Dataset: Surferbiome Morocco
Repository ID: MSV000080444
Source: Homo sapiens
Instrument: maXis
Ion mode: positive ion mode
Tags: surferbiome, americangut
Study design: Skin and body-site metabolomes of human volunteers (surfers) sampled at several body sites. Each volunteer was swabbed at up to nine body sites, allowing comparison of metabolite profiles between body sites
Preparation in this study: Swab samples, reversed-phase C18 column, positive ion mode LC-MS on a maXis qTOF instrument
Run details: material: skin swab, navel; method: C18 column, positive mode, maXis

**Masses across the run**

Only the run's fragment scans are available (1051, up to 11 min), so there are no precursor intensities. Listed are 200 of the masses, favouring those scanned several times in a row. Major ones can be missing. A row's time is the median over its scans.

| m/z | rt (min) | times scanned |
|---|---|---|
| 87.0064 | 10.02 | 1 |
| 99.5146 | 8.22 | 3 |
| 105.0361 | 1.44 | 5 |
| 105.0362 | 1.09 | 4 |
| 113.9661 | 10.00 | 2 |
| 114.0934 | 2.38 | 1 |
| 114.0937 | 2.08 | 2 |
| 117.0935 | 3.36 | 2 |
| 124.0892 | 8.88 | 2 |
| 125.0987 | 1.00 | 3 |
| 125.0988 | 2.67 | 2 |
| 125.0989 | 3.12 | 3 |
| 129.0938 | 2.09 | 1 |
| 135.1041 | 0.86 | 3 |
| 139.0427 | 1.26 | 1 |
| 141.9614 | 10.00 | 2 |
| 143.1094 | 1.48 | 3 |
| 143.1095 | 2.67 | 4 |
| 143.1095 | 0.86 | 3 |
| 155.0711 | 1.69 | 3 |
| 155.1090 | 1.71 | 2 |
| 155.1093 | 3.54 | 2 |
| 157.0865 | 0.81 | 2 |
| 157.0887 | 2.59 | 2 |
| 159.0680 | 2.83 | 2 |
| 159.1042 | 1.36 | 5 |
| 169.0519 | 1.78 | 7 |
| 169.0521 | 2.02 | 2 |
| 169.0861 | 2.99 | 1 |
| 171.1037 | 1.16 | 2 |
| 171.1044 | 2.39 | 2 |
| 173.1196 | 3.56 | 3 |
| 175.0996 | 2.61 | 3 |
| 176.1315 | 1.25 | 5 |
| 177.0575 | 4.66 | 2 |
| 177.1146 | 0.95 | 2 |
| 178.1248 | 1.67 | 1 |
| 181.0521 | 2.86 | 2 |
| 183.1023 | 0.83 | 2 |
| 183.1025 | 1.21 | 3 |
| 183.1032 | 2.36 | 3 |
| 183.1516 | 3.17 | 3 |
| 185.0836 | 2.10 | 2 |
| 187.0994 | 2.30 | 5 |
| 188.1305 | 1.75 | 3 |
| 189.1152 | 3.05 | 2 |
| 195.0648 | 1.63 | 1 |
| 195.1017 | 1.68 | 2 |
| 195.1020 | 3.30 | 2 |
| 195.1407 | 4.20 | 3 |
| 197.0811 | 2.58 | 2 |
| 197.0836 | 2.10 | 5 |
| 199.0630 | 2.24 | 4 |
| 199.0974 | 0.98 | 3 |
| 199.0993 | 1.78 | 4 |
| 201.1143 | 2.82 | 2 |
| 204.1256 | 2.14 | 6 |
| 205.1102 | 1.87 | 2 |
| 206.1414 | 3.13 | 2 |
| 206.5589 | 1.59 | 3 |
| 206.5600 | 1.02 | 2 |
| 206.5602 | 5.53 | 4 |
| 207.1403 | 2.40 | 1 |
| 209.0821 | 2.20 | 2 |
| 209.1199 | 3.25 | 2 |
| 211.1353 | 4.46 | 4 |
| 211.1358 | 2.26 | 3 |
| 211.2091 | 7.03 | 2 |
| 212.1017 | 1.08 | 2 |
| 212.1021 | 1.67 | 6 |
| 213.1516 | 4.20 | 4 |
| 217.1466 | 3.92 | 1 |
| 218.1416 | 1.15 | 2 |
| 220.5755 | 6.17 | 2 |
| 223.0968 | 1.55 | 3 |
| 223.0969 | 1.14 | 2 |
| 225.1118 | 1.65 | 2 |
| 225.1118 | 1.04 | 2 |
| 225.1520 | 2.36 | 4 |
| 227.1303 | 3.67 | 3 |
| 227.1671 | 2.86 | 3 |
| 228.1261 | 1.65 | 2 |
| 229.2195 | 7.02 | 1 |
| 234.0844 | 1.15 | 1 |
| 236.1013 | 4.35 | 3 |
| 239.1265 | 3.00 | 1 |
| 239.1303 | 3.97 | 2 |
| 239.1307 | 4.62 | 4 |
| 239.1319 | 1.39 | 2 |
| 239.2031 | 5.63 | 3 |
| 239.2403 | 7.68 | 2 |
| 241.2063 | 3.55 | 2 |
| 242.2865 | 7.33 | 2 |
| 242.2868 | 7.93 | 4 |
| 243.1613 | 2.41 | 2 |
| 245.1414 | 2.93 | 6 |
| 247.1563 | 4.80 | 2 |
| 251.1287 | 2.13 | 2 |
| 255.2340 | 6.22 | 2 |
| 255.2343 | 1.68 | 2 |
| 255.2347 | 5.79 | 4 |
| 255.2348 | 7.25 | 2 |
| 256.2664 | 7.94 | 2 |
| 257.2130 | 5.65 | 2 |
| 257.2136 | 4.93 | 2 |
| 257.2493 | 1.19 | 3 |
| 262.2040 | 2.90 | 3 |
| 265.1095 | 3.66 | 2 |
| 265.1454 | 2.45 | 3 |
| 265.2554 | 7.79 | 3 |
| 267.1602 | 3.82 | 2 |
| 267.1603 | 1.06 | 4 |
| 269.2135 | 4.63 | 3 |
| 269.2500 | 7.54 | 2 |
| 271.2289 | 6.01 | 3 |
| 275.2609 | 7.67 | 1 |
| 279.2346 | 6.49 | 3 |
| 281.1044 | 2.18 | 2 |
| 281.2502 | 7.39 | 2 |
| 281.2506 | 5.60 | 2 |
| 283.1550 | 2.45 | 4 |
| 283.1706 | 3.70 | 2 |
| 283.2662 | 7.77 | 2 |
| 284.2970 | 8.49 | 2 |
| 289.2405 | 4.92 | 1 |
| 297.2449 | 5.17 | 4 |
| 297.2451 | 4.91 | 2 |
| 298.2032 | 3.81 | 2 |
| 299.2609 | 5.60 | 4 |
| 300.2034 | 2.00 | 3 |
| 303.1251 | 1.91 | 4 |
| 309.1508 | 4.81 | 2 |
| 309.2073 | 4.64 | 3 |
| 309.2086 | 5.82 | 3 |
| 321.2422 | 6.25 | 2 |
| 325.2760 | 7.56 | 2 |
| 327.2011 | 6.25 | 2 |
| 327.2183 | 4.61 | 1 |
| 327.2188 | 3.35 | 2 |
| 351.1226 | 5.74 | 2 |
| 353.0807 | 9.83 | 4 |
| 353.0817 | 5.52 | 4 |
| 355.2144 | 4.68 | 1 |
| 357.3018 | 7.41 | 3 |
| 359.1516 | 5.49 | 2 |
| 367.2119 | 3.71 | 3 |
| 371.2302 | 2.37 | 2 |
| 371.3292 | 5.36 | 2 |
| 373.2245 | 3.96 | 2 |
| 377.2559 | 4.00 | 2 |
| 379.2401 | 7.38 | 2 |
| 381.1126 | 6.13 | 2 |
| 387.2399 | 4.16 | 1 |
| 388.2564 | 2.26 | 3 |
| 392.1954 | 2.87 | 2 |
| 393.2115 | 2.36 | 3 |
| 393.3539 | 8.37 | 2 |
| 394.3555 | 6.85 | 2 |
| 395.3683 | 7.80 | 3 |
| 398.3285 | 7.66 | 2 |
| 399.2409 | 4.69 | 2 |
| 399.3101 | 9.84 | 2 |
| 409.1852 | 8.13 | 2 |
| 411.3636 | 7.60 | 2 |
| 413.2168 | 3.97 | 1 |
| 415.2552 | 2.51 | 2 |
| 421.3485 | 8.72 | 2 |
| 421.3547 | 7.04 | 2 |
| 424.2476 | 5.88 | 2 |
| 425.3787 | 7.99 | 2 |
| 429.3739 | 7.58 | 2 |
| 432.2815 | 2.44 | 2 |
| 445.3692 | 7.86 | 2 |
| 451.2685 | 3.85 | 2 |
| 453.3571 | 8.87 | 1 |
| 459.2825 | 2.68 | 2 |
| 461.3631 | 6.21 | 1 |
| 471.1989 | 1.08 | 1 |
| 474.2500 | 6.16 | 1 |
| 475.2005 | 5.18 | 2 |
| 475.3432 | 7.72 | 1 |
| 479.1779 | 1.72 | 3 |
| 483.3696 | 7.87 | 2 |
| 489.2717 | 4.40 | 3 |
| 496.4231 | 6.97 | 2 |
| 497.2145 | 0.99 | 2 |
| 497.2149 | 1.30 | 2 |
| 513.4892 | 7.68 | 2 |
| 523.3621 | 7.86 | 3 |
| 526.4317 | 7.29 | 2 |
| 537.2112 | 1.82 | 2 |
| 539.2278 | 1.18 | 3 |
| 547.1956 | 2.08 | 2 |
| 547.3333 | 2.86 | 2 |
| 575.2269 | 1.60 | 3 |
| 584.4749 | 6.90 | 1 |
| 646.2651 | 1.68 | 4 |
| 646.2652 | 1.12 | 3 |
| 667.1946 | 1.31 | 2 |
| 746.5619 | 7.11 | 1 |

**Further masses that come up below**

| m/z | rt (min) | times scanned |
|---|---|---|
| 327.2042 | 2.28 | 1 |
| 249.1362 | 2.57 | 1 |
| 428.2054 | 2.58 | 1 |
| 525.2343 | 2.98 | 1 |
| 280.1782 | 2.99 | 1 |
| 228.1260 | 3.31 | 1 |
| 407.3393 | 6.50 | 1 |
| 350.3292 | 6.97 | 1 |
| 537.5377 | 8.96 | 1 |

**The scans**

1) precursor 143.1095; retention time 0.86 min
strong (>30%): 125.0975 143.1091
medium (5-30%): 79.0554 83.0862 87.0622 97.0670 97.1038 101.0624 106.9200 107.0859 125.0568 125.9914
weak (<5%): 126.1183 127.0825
Ion C8H15O2+, likely [M+H]+ of C8H14O2; structure open.
Peaks: 143.1091: C8H15O2+ precursor; 125.0975: C8H13O+ (loss of H2O); 107.0859: C8H11+ (loss of 2 H2O); 97.0670: C6H9O+ (loss of C2H6O); 83.0862: C6H11+ (loss of C2H4O2); 79.0554: C6H7+
Ranked candidates for C8H14O2 [M+H]+: gamma-Octanolactone, CCCCC1CCC(=O)O1, p=0.20; CCCC1CCCC(=O)O1, p=0.08; other, p=0.72

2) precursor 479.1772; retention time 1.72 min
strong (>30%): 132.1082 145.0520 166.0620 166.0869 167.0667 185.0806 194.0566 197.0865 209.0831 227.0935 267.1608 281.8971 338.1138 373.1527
Tentatively COc1cc(OC2OC(COC3OCC(O)C(O)C3O)C(O)C(O)C2O)cc(OC)c1OC or a related isomer (C20H30O13, [M+H]+).

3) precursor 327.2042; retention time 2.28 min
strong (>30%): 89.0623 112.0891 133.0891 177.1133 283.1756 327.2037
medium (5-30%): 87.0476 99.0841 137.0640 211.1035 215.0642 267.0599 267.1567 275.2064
[M+H]+ of C14H30O8; best candidate, uncertain: heptaethylene glycol, OCCOCCOCCOCCOCCOCCOCCO. Much of the strong signal is not assigned to this ion.

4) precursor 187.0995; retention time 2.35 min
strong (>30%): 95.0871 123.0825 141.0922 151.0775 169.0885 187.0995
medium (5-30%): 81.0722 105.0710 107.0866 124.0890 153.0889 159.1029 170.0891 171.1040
Ion C9H15O4+, likely [M+H]+ of C9H14O4; structure open.
Peaks: 187.0995: C9H15O4+ precursor; 169.0885: C9H13O3+ (loss of H2O); 159.1029: C8H15O3+ (loss of CO); 151.0775: C9H11O2+ (loss of 2 H2O); 141.0922: C8H13O2+ (loss of CH2O2); 123.0825: C8H11O+ (loss of CH2O2 + H2O); 107.0866: C8H11+ (loss of CH4O4); 105.0710: C8H9+; 95.0871: C7H11+ (loss of C2H4O4); 81.0722: C6H9+
Ranked candidates for C9H14O4 [M+H]+: 3-(7-oxooxepan-2-yl)propanoic acid, O=C(O)CCC1CCCCC(=O)O1, p=0.06; other, p=0.94

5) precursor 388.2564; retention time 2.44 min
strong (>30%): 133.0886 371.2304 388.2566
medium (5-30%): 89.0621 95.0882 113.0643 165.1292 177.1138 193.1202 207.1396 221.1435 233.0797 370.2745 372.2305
Likely Octaethylene glycol, OCCOCCOCCOCCOCCOCCOCCOCCO (C16H34O9, [M+NH4]+). Likely class: Organooxygen compounds. This scan alone may not settle the call.
Peaks: 388.2566: C16H38NO9+ precursor; 371.2304: C16H35O9+ (loss of NH3); 207.1396: C13H19O2+; 177.1138: C8H17O4+ (piece *CCOCCOCCOCCO); 165.1292: C11H17O+; 133.0886: C6H13O3+ (piece *CCOCCOCCO); 89.0621: C4H9O2+ (piece *CCOCCO)
Ranked candidates for C16H34O9 [M+NH4]+: Octaethylene glycol, OCCOCCOCCOCCOCCOCCOCCOCCO, p=0.83; other, p=0.17

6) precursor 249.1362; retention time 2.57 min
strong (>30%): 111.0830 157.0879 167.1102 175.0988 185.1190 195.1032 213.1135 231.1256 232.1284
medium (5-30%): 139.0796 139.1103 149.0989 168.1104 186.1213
Tentatively the lipid MG 8:1;O2 (C11H20O6, [M+H]+). This scan alone may not settle the call.
Peaks: 231.1256: C11H19O5+ (loss of H2O); 213.1135: C11H17O4+ (loss of 2 H2O); 195.1032: C11H15O3+ (loss of 3 H2O); 185.1190: C10H17O3+ (loss of CH2O2 + H2O); 175.0988: C8H15O4+ (loss of C3H6O2); 157.0879: C8H13O3+ (loss of C3H8O3); 149.0989: C10H13O+; 111.0830: C7H11O+

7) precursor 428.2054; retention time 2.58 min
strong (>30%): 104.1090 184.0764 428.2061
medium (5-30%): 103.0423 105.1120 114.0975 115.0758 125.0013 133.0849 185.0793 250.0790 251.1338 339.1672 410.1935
Tentatively the lipid LPC 9:1;O2 (C17H34NO9P, [M+H]+). This scan alone may not settle the call.
Peaks: 428.2061: C17H35NO9P+ precursor; 410.1935: C17H33NO8P+ (loss of H2O); 125.0013: C2H6O4P+; 115.0758: C6H11O2+; 104.1090: C5H14NO+

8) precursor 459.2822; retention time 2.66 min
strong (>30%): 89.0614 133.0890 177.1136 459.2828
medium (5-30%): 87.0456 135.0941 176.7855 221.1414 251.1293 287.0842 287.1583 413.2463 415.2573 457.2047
Likely decaethylene glycol, OCCOCCOCCOCCOCCOCCOCCOCCOCCOCCO (C20H42O11, [M+H]+).

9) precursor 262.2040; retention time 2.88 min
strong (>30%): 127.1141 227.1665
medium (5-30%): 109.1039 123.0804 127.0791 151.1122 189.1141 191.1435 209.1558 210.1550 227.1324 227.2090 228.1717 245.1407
Ion C13H28NO4+, likely [M+NH4]+ of C13H24O4; structure open.
Peaks: 227.1665: C13H23O3+ (loss of H2O + NH3); 209.1558: C13H21O2+ (loss of 2 H2O + NH3); 191.1435: C13H19O+; 189.1141: C9H17O4+ (loss of C4H11N); 151.1122: C10H15O+; 127.1141: C8H15O+; 123.0804: C8H11O+

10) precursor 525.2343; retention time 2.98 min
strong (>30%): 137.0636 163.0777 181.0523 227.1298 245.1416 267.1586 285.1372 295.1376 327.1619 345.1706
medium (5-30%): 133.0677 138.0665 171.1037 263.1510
Tentatively Secoisolariciresinol monoglucoside, COc1cc(CC(CO)C(COC2OC(CO)C(O)C(O)C2O)Cc2ccc(O)c(OC)c2)ccc1O or a related isomer (C26H36O11, [M+H]+).
Peaks: 345.1706: C20H25O5+; 327.1619: C20H23O4+; 285.1372: C14H21O6+; 267.1586: C15H23O4+; 263.1510: C12H23O6+; 245.1416: C12H21O5+; 227.1298: C12H19O4+; 181.0523: C9H9O4+; 171.1037: C9H15O3+; 163.0777: C10H11O2+
Ranked candidates for C26H36O11 [M+H]+: Secoisolariciresinol monoglucoside, COc1cc(CC(CO)C(COC2OC(CO)C(O)C(O)C2O)Cc2ccc(O)c(OC)c2)ccc1O, p=0.27; other, p=0.73

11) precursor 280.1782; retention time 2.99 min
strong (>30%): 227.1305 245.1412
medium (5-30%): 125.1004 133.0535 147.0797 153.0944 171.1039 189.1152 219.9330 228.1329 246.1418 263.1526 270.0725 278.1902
Tentatively the lipid MG 9:1;O2 (C12H22O6, [M+NH4]+). This scan alone may not settle the call.
Peaks: 263.1526: C12H23O6+ (loss of NH3); 245.1412: C12H21O5+ (loss of H2O + NH3); 227.1305: C12H19O4+ (loss of 2 H2O + NH3); 189.1152: C9H17O4+ (loss of C3H9NO2); 171.1039: C9H15O3+

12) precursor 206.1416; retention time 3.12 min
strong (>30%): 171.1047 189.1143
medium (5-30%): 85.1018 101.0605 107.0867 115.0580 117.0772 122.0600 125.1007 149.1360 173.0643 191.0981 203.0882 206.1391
Likely Azelaic acid, O=C(O)CCCCCCCC(=O)O (C9H16O4, [M+NH4]+). This scan alone may not settle the call.
Peaks: 206.1391: C9H20NO4+ precursor; 189.1143: C9H17O4+ (loss of NH3); 171.1047: C9H15O3+ (loss of H2O + NH3); 107.0867: C8H11+; 101.0605: C5H9O2+ (piece *CCCCC(=O)O); 85.1018: C6H13+
Ranked candidates for C9H16O4 [M+NH4]+: Azelaic acid, O=C(O)CCCCCCCC(=O)O, p=0.79; other, p=0.21

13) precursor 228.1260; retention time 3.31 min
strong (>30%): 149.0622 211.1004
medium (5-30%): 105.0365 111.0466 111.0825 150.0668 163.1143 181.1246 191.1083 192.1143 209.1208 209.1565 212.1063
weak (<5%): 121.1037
Likely 2-(2-Hydroxyethoxy)ethyl benzoate, O=C(OCCOCCO)c1ccccc1 (C11H14O4, [M+NH4]+). Likely class: Benzene and substituted derivatives.
Peaks: 211.1004: C11H15O4+ (loss of NH3); 149.0622: C9H9O2+ (piece *CCOC(=O)c1ccccc1); 121.1037: C9H13+; 111.0825: C7H11O+; 111.0466: C6H7O2+
Ranked candidates for C11H14O4 [M+NH4]+: 2-(2-Hydroxyethoxy)ethyl benzoate, O=C(OCCOCCO)c1ccccc1, p=0.72; other, p=0.28

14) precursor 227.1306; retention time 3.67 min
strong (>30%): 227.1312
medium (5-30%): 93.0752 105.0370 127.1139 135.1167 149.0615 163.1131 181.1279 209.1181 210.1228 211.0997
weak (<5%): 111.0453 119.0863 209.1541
Ion C12H19O4+, likely [M+H]+ of C12H18O4; structure open.
Peaks: 227.1312: C12H19O4+ precursor; 211.0997: C11H15O4+ (loss of CH4); 209.1181: C12H17O3+ (loss of H2O); 163.1131: C11H15O+ (loss of CH2O2 + H2O); 149.0615: C9H9O2+; 135.1167: C10H15+ (loss of C2H4O4); 127.1139: C8H15O+; 119.0863: C9H11+; 111.0453: C6H7O2+

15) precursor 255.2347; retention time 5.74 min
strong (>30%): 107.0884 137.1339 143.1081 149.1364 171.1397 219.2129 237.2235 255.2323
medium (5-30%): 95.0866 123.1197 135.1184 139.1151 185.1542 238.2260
Lipid FA 16:1 (C16H30O2, [M+H]+); chains and positions are not fixed.
Peaks: 255.2323: C16H31O2+ precursor; 237.2235: C16H29O+ (loss of H2O); 219.2129: C16H27+ (loss of 2 H2O); 185.1542: C11H21O2+ (loss of C5H10); 171.1397: C10H19O2+ (loss of C6H12); 143.1081: C8H15O2+; 137.1339: C10H17+; 135.1184: C10H15+; 95.0866: C7H11+

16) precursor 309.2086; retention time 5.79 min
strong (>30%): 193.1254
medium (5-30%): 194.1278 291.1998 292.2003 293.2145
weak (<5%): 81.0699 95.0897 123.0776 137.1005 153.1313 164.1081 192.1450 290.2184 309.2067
Tentatively the lipid FA 18:4;O2 (C18H28O4, [M+H]+). This scan alone may not settle the call.
Peaks: 309.2067: C18H29O4+ precursor; 291.1998: C18H27O3+ (loss of H2O); 193.1254: C12H17O2+

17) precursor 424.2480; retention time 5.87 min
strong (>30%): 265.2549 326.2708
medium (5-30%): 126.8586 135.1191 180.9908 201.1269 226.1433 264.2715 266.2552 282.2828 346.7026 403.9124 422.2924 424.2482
Tentatively 2-(hexadecanoylamino)-3-phosphonooxypropanoic acid, CCCCCCCCCCCCCCCC(=O)NC(COP(=O)(O)O)C(=O)O or a related isomer (C19H38NO7P, [M+H]+).
Peaks: 424.2482: C19H39NO7P+ precursor; 326.2708: C19H36NO3+ (loss of H3PO4); 282.2828: C18H36NO+; 265.2549: C18H33O+; 264.2715: C18H34N+; 226.1433: C12H20NO3+; 180.9908: C4H6O6P+; 135.1191: C10H15+

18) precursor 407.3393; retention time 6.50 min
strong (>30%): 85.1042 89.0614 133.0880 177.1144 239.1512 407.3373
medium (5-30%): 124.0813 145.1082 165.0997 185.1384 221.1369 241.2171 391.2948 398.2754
Tentatively Laureth-5, CCCCCCCCCCCCOCCOCCOCCOCCOCCO or a related isomer (C22H46O6, [M+H]+).

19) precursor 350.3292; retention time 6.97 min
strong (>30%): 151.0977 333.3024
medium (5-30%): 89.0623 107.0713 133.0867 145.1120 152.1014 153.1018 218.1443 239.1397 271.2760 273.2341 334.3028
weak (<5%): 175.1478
Tentatively 2-[2-(2-tridecoxyethoxy)ethoxy]ethanol, CCCCCCCCCCCCCOCCOCCOCCO or a related isomer (C19H40O4, [M+NH4]+). This scan alone may not settle the call.
Peaks: 333.3024: C19H41O4+ (loss of NH3); 175.1478: C13H19+; 151.0977: C6H15O4+; 107.0713: C4H11O3+

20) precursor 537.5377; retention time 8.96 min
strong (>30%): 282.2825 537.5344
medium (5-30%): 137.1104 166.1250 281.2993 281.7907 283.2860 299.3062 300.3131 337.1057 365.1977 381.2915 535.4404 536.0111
Tentatively N-[2-(hexadecanoylamino)ethyl]hexadecanamide, CCCCCCCCCCCCCCCC(=O)NCCNC(=O)CCCCCCCCCCCCCCC or a related isomer (C34H68N2O2, [M+H]+). This scan alone may not settle the call.
Peaks: 537.5344: C34H69N2O2+ precursor; 299.3062: C18H39N2O+; 282.2825: C18H36NO+; 281.2993: C18H37N2+; 166.1250: C10H16NO+

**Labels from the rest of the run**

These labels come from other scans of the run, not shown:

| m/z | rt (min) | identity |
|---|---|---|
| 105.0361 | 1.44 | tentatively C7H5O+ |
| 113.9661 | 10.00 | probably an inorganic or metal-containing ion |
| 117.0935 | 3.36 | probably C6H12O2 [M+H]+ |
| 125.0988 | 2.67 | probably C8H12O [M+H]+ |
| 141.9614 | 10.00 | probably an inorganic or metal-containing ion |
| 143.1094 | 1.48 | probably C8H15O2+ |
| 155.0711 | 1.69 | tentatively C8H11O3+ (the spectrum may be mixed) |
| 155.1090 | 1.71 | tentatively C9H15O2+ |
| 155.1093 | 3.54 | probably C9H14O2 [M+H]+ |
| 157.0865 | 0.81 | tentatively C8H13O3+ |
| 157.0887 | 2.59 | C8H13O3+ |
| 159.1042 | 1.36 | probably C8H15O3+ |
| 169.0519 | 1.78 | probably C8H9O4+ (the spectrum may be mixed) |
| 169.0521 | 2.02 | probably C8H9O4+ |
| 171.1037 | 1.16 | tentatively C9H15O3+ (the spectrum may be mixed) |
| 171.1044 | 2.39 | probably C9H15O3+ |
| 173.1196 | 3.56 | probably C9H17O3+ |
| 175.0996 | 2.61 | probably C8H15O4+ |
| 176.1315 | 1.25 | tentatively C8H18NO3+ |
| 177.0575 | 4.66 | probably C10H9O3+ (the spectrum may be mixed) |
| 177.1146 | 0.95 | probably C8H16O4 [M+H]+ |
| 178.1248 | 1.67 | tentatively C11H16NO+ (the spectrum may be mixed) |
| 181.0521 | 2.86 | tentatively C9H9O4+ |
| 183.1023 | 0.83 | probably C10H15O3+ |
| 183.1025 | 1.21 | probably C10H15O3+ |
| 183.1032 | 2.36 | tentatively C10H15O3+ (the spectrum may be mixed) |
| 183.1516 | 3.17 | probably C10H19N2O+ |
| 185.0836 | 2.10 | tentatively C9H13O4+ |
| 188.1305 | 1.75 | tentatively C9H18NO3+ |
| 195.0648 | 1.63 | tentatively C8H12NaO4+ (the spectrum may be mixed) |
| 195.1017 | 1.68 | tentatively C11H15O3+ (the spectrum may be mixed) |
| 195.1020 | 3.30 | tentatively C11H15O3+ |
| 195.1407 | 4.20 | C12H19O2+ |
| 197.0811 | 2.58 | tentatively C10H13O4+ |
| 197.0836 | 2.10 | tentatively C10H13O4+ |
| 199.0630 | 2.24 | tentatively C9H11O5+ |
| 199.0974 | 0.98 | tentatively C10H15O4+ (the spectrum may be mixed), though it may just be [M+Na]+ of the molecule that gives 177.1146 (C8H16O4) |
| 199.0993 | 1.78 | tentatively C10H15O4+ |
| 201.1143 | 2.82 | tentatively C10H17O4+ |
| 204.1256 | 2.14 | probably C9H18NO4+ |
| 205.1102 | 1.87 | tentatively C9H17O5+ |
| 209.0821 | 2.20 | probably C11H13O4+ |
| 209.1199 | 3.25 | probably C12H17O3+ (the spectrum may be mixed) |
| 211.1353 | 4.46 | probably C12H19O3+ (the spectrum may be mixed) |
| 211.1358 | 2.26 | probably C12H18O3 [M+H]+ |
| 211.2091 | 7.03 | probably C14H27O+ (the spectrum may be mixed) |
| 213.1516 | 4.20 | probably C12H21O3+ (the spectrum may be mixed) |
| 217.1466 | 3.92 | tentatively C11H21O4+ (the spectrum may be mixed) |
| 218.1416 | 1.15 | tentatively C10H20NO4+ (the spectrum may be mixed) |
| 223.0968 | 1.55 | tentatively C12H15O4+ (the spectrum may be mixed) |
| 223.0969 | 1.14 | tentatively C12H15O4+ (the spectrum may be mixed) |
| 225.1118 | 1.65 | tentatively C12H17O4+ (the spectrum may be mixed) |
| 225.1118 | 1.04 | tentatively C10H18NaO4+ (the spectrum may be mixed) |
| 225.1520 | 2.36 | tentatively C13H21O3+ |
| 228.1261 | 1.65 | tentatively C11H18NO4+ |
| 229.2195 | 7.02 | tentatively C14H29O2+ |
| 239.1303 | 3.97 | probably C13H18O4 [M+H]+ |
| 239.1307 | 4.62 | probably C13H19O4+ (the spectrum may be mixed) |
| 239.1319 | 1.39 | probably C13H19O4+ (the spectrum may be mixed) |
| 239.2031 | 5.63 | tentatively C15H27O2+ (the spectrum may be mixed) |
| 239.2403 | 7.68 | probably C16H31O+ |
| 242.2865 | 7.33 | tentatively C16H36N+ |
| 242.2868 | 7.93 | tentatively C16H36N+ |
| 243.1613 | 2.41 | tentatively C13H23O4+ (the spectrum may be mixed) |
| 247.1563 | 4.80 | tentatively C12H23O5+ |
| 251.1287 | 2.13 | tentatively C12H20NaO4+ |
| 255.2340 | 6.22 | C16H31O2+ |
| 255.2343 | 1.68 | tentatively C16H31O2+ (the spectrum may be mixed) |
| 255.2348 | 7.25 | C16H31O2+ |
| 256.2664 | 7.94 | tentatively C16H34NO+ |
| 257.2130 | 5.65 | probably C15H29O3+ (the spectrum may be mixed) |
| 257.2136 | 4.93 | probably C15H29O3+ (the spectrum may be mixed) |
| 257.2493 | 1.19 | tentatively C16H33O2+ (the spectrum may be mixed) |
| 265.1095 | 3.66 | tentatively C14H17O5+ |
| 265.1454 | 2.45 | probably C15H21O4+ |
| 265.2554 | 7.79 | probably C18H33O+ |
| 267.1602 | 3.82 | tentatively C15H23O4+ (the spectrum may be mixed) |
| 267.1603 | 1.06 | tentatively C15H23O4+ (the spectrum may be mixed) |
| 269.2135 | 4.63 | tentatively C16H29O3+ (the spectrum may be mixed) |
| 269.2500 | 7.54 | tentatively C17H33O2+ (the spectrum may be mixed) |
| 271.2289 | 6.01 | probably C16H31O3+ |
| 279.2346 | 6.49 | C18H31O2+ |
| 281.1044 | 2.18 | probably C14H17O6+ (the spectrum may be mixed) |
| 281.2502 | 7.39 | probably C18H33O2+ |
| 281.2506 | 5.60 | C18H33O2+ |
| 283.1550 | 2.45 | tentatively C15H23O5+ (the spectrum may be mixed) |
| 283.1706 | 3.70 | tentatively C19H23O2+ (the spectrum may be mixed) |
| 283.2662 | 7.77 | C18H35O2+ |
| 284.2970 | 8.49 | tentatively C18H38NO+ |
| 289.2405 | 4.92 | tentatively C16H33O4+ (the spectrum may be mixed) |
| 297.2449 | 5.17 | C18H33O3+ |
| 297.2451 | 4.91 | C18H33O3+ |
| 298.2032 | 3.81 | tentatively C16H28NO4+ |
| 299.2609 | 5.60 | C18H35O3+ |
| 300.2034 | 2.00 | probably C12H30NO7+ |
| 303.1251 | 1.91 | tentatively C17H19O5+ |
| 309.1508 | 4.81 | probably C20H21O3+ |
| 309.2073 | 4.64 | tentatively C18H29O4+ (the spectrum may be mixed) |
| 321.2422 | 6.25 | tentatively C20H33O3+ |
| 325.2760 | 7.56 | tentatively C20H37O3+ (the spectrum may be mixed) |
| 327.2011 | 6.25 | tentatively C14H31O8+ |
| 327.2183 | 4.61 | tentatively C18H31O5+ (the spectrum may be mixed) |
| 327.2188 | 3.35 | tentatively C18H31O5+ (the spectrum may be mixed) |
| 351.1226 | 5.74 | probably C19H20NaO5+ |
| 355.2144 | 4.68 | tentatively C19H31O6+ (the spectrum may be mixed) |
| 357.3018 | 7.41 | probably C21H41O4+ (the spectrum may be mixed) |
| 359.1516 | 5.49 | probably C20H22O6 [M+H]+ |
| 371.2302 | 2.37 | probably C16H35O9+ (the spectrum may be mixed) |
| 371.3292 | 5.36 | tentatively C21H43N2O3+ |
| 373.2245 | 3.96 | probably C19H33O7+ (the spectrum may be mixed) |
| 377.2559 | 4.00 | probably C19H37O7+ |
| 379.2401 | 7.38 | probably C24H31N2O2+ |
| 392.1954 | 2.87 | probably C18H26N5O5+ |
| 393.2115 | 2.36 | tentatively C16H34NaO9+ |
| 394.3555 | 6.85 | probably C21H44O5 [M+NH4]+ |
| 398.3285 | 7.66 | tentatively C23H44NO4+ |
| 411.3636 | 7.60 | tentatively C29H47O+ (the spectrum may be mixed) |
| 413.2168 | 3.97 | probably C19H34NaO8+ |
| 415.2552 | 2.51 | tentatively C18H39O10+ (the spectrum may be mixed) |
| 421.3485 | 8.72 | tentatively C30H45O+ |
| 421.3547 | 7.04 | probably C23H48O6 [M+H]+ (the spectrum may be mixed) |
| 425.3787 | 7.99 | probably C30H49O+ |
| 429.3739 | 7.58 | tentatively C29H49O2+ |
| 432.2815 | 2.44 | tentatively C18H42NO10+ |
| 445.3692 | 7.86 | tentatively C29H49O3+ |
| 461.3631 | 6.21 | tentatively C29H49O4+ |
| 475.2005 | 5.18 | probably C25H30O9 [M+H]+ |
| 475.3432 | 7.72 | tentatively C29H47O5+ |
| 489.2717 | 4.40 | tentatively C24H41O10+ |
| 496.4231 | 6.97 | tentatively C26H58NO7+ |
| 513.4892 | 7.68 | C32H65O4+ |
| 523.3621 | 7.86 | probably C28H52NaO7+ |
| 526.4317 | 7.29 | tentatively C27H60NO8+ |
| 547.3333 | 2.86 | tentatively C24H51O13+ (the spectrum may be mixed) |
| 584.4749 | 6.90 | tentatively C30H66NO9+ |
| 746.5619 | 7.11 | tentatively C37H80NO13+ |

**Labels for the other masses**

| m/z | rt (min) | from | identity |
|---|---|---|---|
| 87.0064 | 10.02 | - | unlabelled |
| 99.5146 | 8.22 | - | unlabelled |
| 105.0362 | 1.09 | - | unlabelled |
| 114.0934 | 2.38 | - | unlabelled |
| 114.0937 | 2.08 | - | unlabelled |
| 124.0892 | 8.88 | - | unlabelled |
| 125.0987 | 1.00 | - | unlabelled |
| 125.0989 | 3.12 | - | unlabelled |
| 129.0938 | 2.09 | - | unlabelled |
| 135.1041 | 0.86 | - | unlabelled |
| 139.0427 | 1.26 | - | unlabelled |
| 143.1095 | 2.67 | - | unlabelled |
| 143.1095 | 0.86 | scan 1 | probably C8H14O2 [M+H]+ |
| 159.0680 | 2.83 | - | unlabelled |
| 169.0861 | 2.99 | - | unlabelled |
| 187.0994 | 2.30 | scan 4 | probably C9H14O4 [M+H]+ |
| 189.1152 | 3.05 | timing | probably [M+H]+ of the molecule that gives 206.1414 (likely Azelaic acid) |
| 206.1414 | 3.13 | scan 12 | likely Azelaic acid, C9H16O4 [M+NH4]+ |
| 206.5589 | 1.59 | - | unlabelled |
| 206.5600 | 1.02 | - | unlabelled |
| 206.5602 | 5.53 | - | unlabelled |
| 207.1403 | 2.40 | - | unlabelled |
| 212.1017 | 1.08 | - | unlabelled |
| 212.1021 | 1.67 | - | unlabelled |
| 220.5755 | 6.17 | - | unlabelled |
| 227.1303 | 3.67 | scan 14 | probably C12H18O4 [M+H]+ |
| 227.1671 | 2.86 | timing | probably [M+H-H2O]+ of the molecule that gives 262.2040 (C13H24O4) |
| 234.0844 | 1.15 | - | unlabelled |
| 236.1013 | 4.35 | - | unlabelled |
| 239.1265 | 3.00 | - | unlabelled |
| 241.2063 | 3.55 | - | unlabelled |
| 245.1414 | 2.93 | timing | probably [M+H-H2O]+ of the molecule that gives 280.1782 (tentatively MG 9:1;O2) |
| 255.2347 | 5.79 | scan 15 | FA 16:1, C16H30O2 [M+H]+ |
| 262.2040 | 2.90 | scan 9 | probably C13H24O4 [M+NH4]+ |
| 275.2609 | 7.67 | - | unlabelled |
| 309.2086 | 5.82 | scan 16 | tentatively FA 18:4;O2, C18H28O4 [M+H]+ |
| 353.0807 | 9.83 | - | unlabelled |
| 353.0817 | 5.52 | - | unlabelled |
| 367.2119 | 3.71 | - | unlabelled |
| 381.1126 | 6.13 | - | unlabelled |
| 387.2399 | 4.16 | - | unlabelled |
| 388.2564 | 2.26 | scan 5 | likely Octaethylene glycol, C16H34O9 [M+NH4]+, usually a lab contaminant |
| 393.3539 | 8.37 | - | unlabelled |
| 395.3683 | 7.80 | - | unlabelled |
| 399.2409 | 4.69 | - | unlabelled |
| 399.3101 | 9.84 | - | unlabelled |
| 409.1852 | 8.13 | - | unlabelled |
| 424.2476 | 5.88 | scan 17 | tentatively 2-(hexadecanoylamino)-3-phosphonooxypropanoic acid or an isomer, C19H38NO7P [M+H]+ |
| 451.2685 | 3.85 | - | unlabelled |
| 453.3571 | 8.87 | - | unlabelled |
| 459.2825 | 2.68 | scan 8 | likely decaethylene glycol, C20H42O11 [M+H]+, usually a lab contaminant |
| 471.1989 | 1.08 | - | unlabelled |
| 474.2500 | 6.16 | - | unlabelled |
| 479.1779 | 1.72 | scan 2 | tentatively COc1cc(OC2OC(COC3OCC(O)C(O)C3O)C(O)C(O)C2O)cc(OC)c1OC or an isomer, C20H30O13 [M+H]+ |
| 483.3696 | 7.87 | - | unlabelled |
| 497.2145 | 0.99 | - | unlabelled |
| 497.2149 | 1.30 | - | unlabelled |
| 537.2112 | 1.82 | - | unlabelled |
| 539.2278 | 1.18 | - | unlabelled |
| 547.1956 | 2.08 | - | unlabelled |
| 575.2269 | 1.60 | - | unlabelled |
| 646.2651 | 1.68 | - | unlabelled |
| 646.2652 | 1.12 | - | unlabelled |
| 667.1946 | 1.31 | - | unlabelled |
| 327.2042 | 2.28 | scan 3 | tentatively heptaethylene glycol, C14H30O8 [M+H]+ (the spectrum may be mixed), usually a lab contaminant |
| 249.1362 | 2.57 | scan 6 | tentatively MG 8:1;O2, C11H20O6 [M+H]+ |
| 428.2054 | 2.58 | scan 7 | tentatively LPC 9:1;O2, C17H34NO9P [M+H]+ |
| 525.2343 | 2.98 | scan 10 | tentatively Secoisolariciresinol monoglucoside or an isomer, C26H36O11 [M+H]+ |
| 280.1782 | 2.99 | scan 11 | tentatively MG 9:1;O2, C12H22O6 [M+NH4]+ |
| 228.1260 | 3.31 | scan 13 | likely 2-(2-Hydroxyethoxy)ethyl benzoate, C11H14O4 [M+NH4]+, usually a lab contaminant |
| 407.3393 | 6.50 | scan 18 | tentatively Laureth-5 or an isomer, C22H46O6 [M+H]+, usually a lab contaminant |
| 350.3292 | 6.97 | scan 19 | tentatively 2-[2-(2-tridecoxyethoxy)ethoxy]ethanol or an isomer, C19H40O4 [M+NH4]+, usually a lab contaminant |
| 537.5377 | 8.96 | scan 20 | tentatively N-[2-(hexadecanoylamino)ethyl]hexadecanamide or an isomer, C34H68N2O2 [M+H]+, usually a lab contaminant |

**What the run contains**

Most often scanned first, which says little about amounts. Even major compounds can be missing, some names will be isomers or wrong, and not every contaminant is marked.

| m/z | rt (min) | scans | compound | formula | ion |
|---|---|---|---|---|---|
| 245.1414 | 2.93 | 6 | tentatively MG 9:1;O2 | C12H22O6 | probably [M+H-H2O]+ |
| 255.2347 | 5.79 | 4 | FA 16:1 | C16H30O2 | [M+H]+ |
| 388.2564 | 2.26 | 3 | likely Octaethylene glycol, usually a lab contaminant | C16H34O9 | [M+NH4]+ |
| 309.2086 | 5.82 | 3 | tentatively FA 18:4;O2 | C18H28O4 | [M+H]+ |
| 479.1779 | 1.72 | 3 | tentatively COc1cc(OC2OC(COC3OCC(O)C(O)C3O)C(O)C(O)C2O)cc(OC)c1OC or an isomer | C20H30O13 | [M+H]+ |
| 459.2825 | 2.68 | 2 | likely decaethylene glycol, usually a lab contaminant | C20H42O11 | [M+H]+ |
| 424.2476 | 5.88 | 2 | tentatively 2-(hexadecanoylamino)-3-phosphonooxypropanoic acid or an isomer | C19H38NO7P | [M+H]+ |
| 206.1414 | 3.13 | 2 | likely Azelaic acid | C9H16O4 | [M+NH4]+ |
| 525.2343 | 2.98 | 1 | tentatively Secoisolariciresinol monoglucoside or an isomer | C26H36O11 | [M+H]+ |
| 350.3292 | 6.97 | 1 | tentatively 2-[2-(2-tridecoxyethoxy)ethoxy]ethanol or an isomer, usually a lab contaminant | C19H40O4 | [M+NH4]+ |
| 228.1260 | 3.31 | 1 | likely 2-(2-Hydroxyethoxy)ethyl benzoate, usually a lab contaminant | C11H14O4 | [M+NH4]+ |
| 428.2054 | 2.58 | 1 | tentatively LPC 9:1;O2 | C17H34NO9P | [M+H]+ |
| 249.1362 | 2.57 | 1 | tentatively MG 8:1;O2 | C11H20O6 | [M+H]+ |
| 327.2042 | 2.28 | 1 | tentatively heptaethylene glycol (the spectrum may be mixed), usually a lab contaminant | C14H30O8 | [M+H]+ |
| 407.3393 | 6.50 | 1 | tentatively Laureth-5 or an isomer, usually a lab contaminant | C22H46O6 | [M+H]+ |
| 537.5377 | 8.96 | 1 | tentatively N-[2-(hexadecanoylamino)ethyl]hexadecanamide or an isomer, usually a lab contaminant | C34H68N2O2 | [M+H]+ |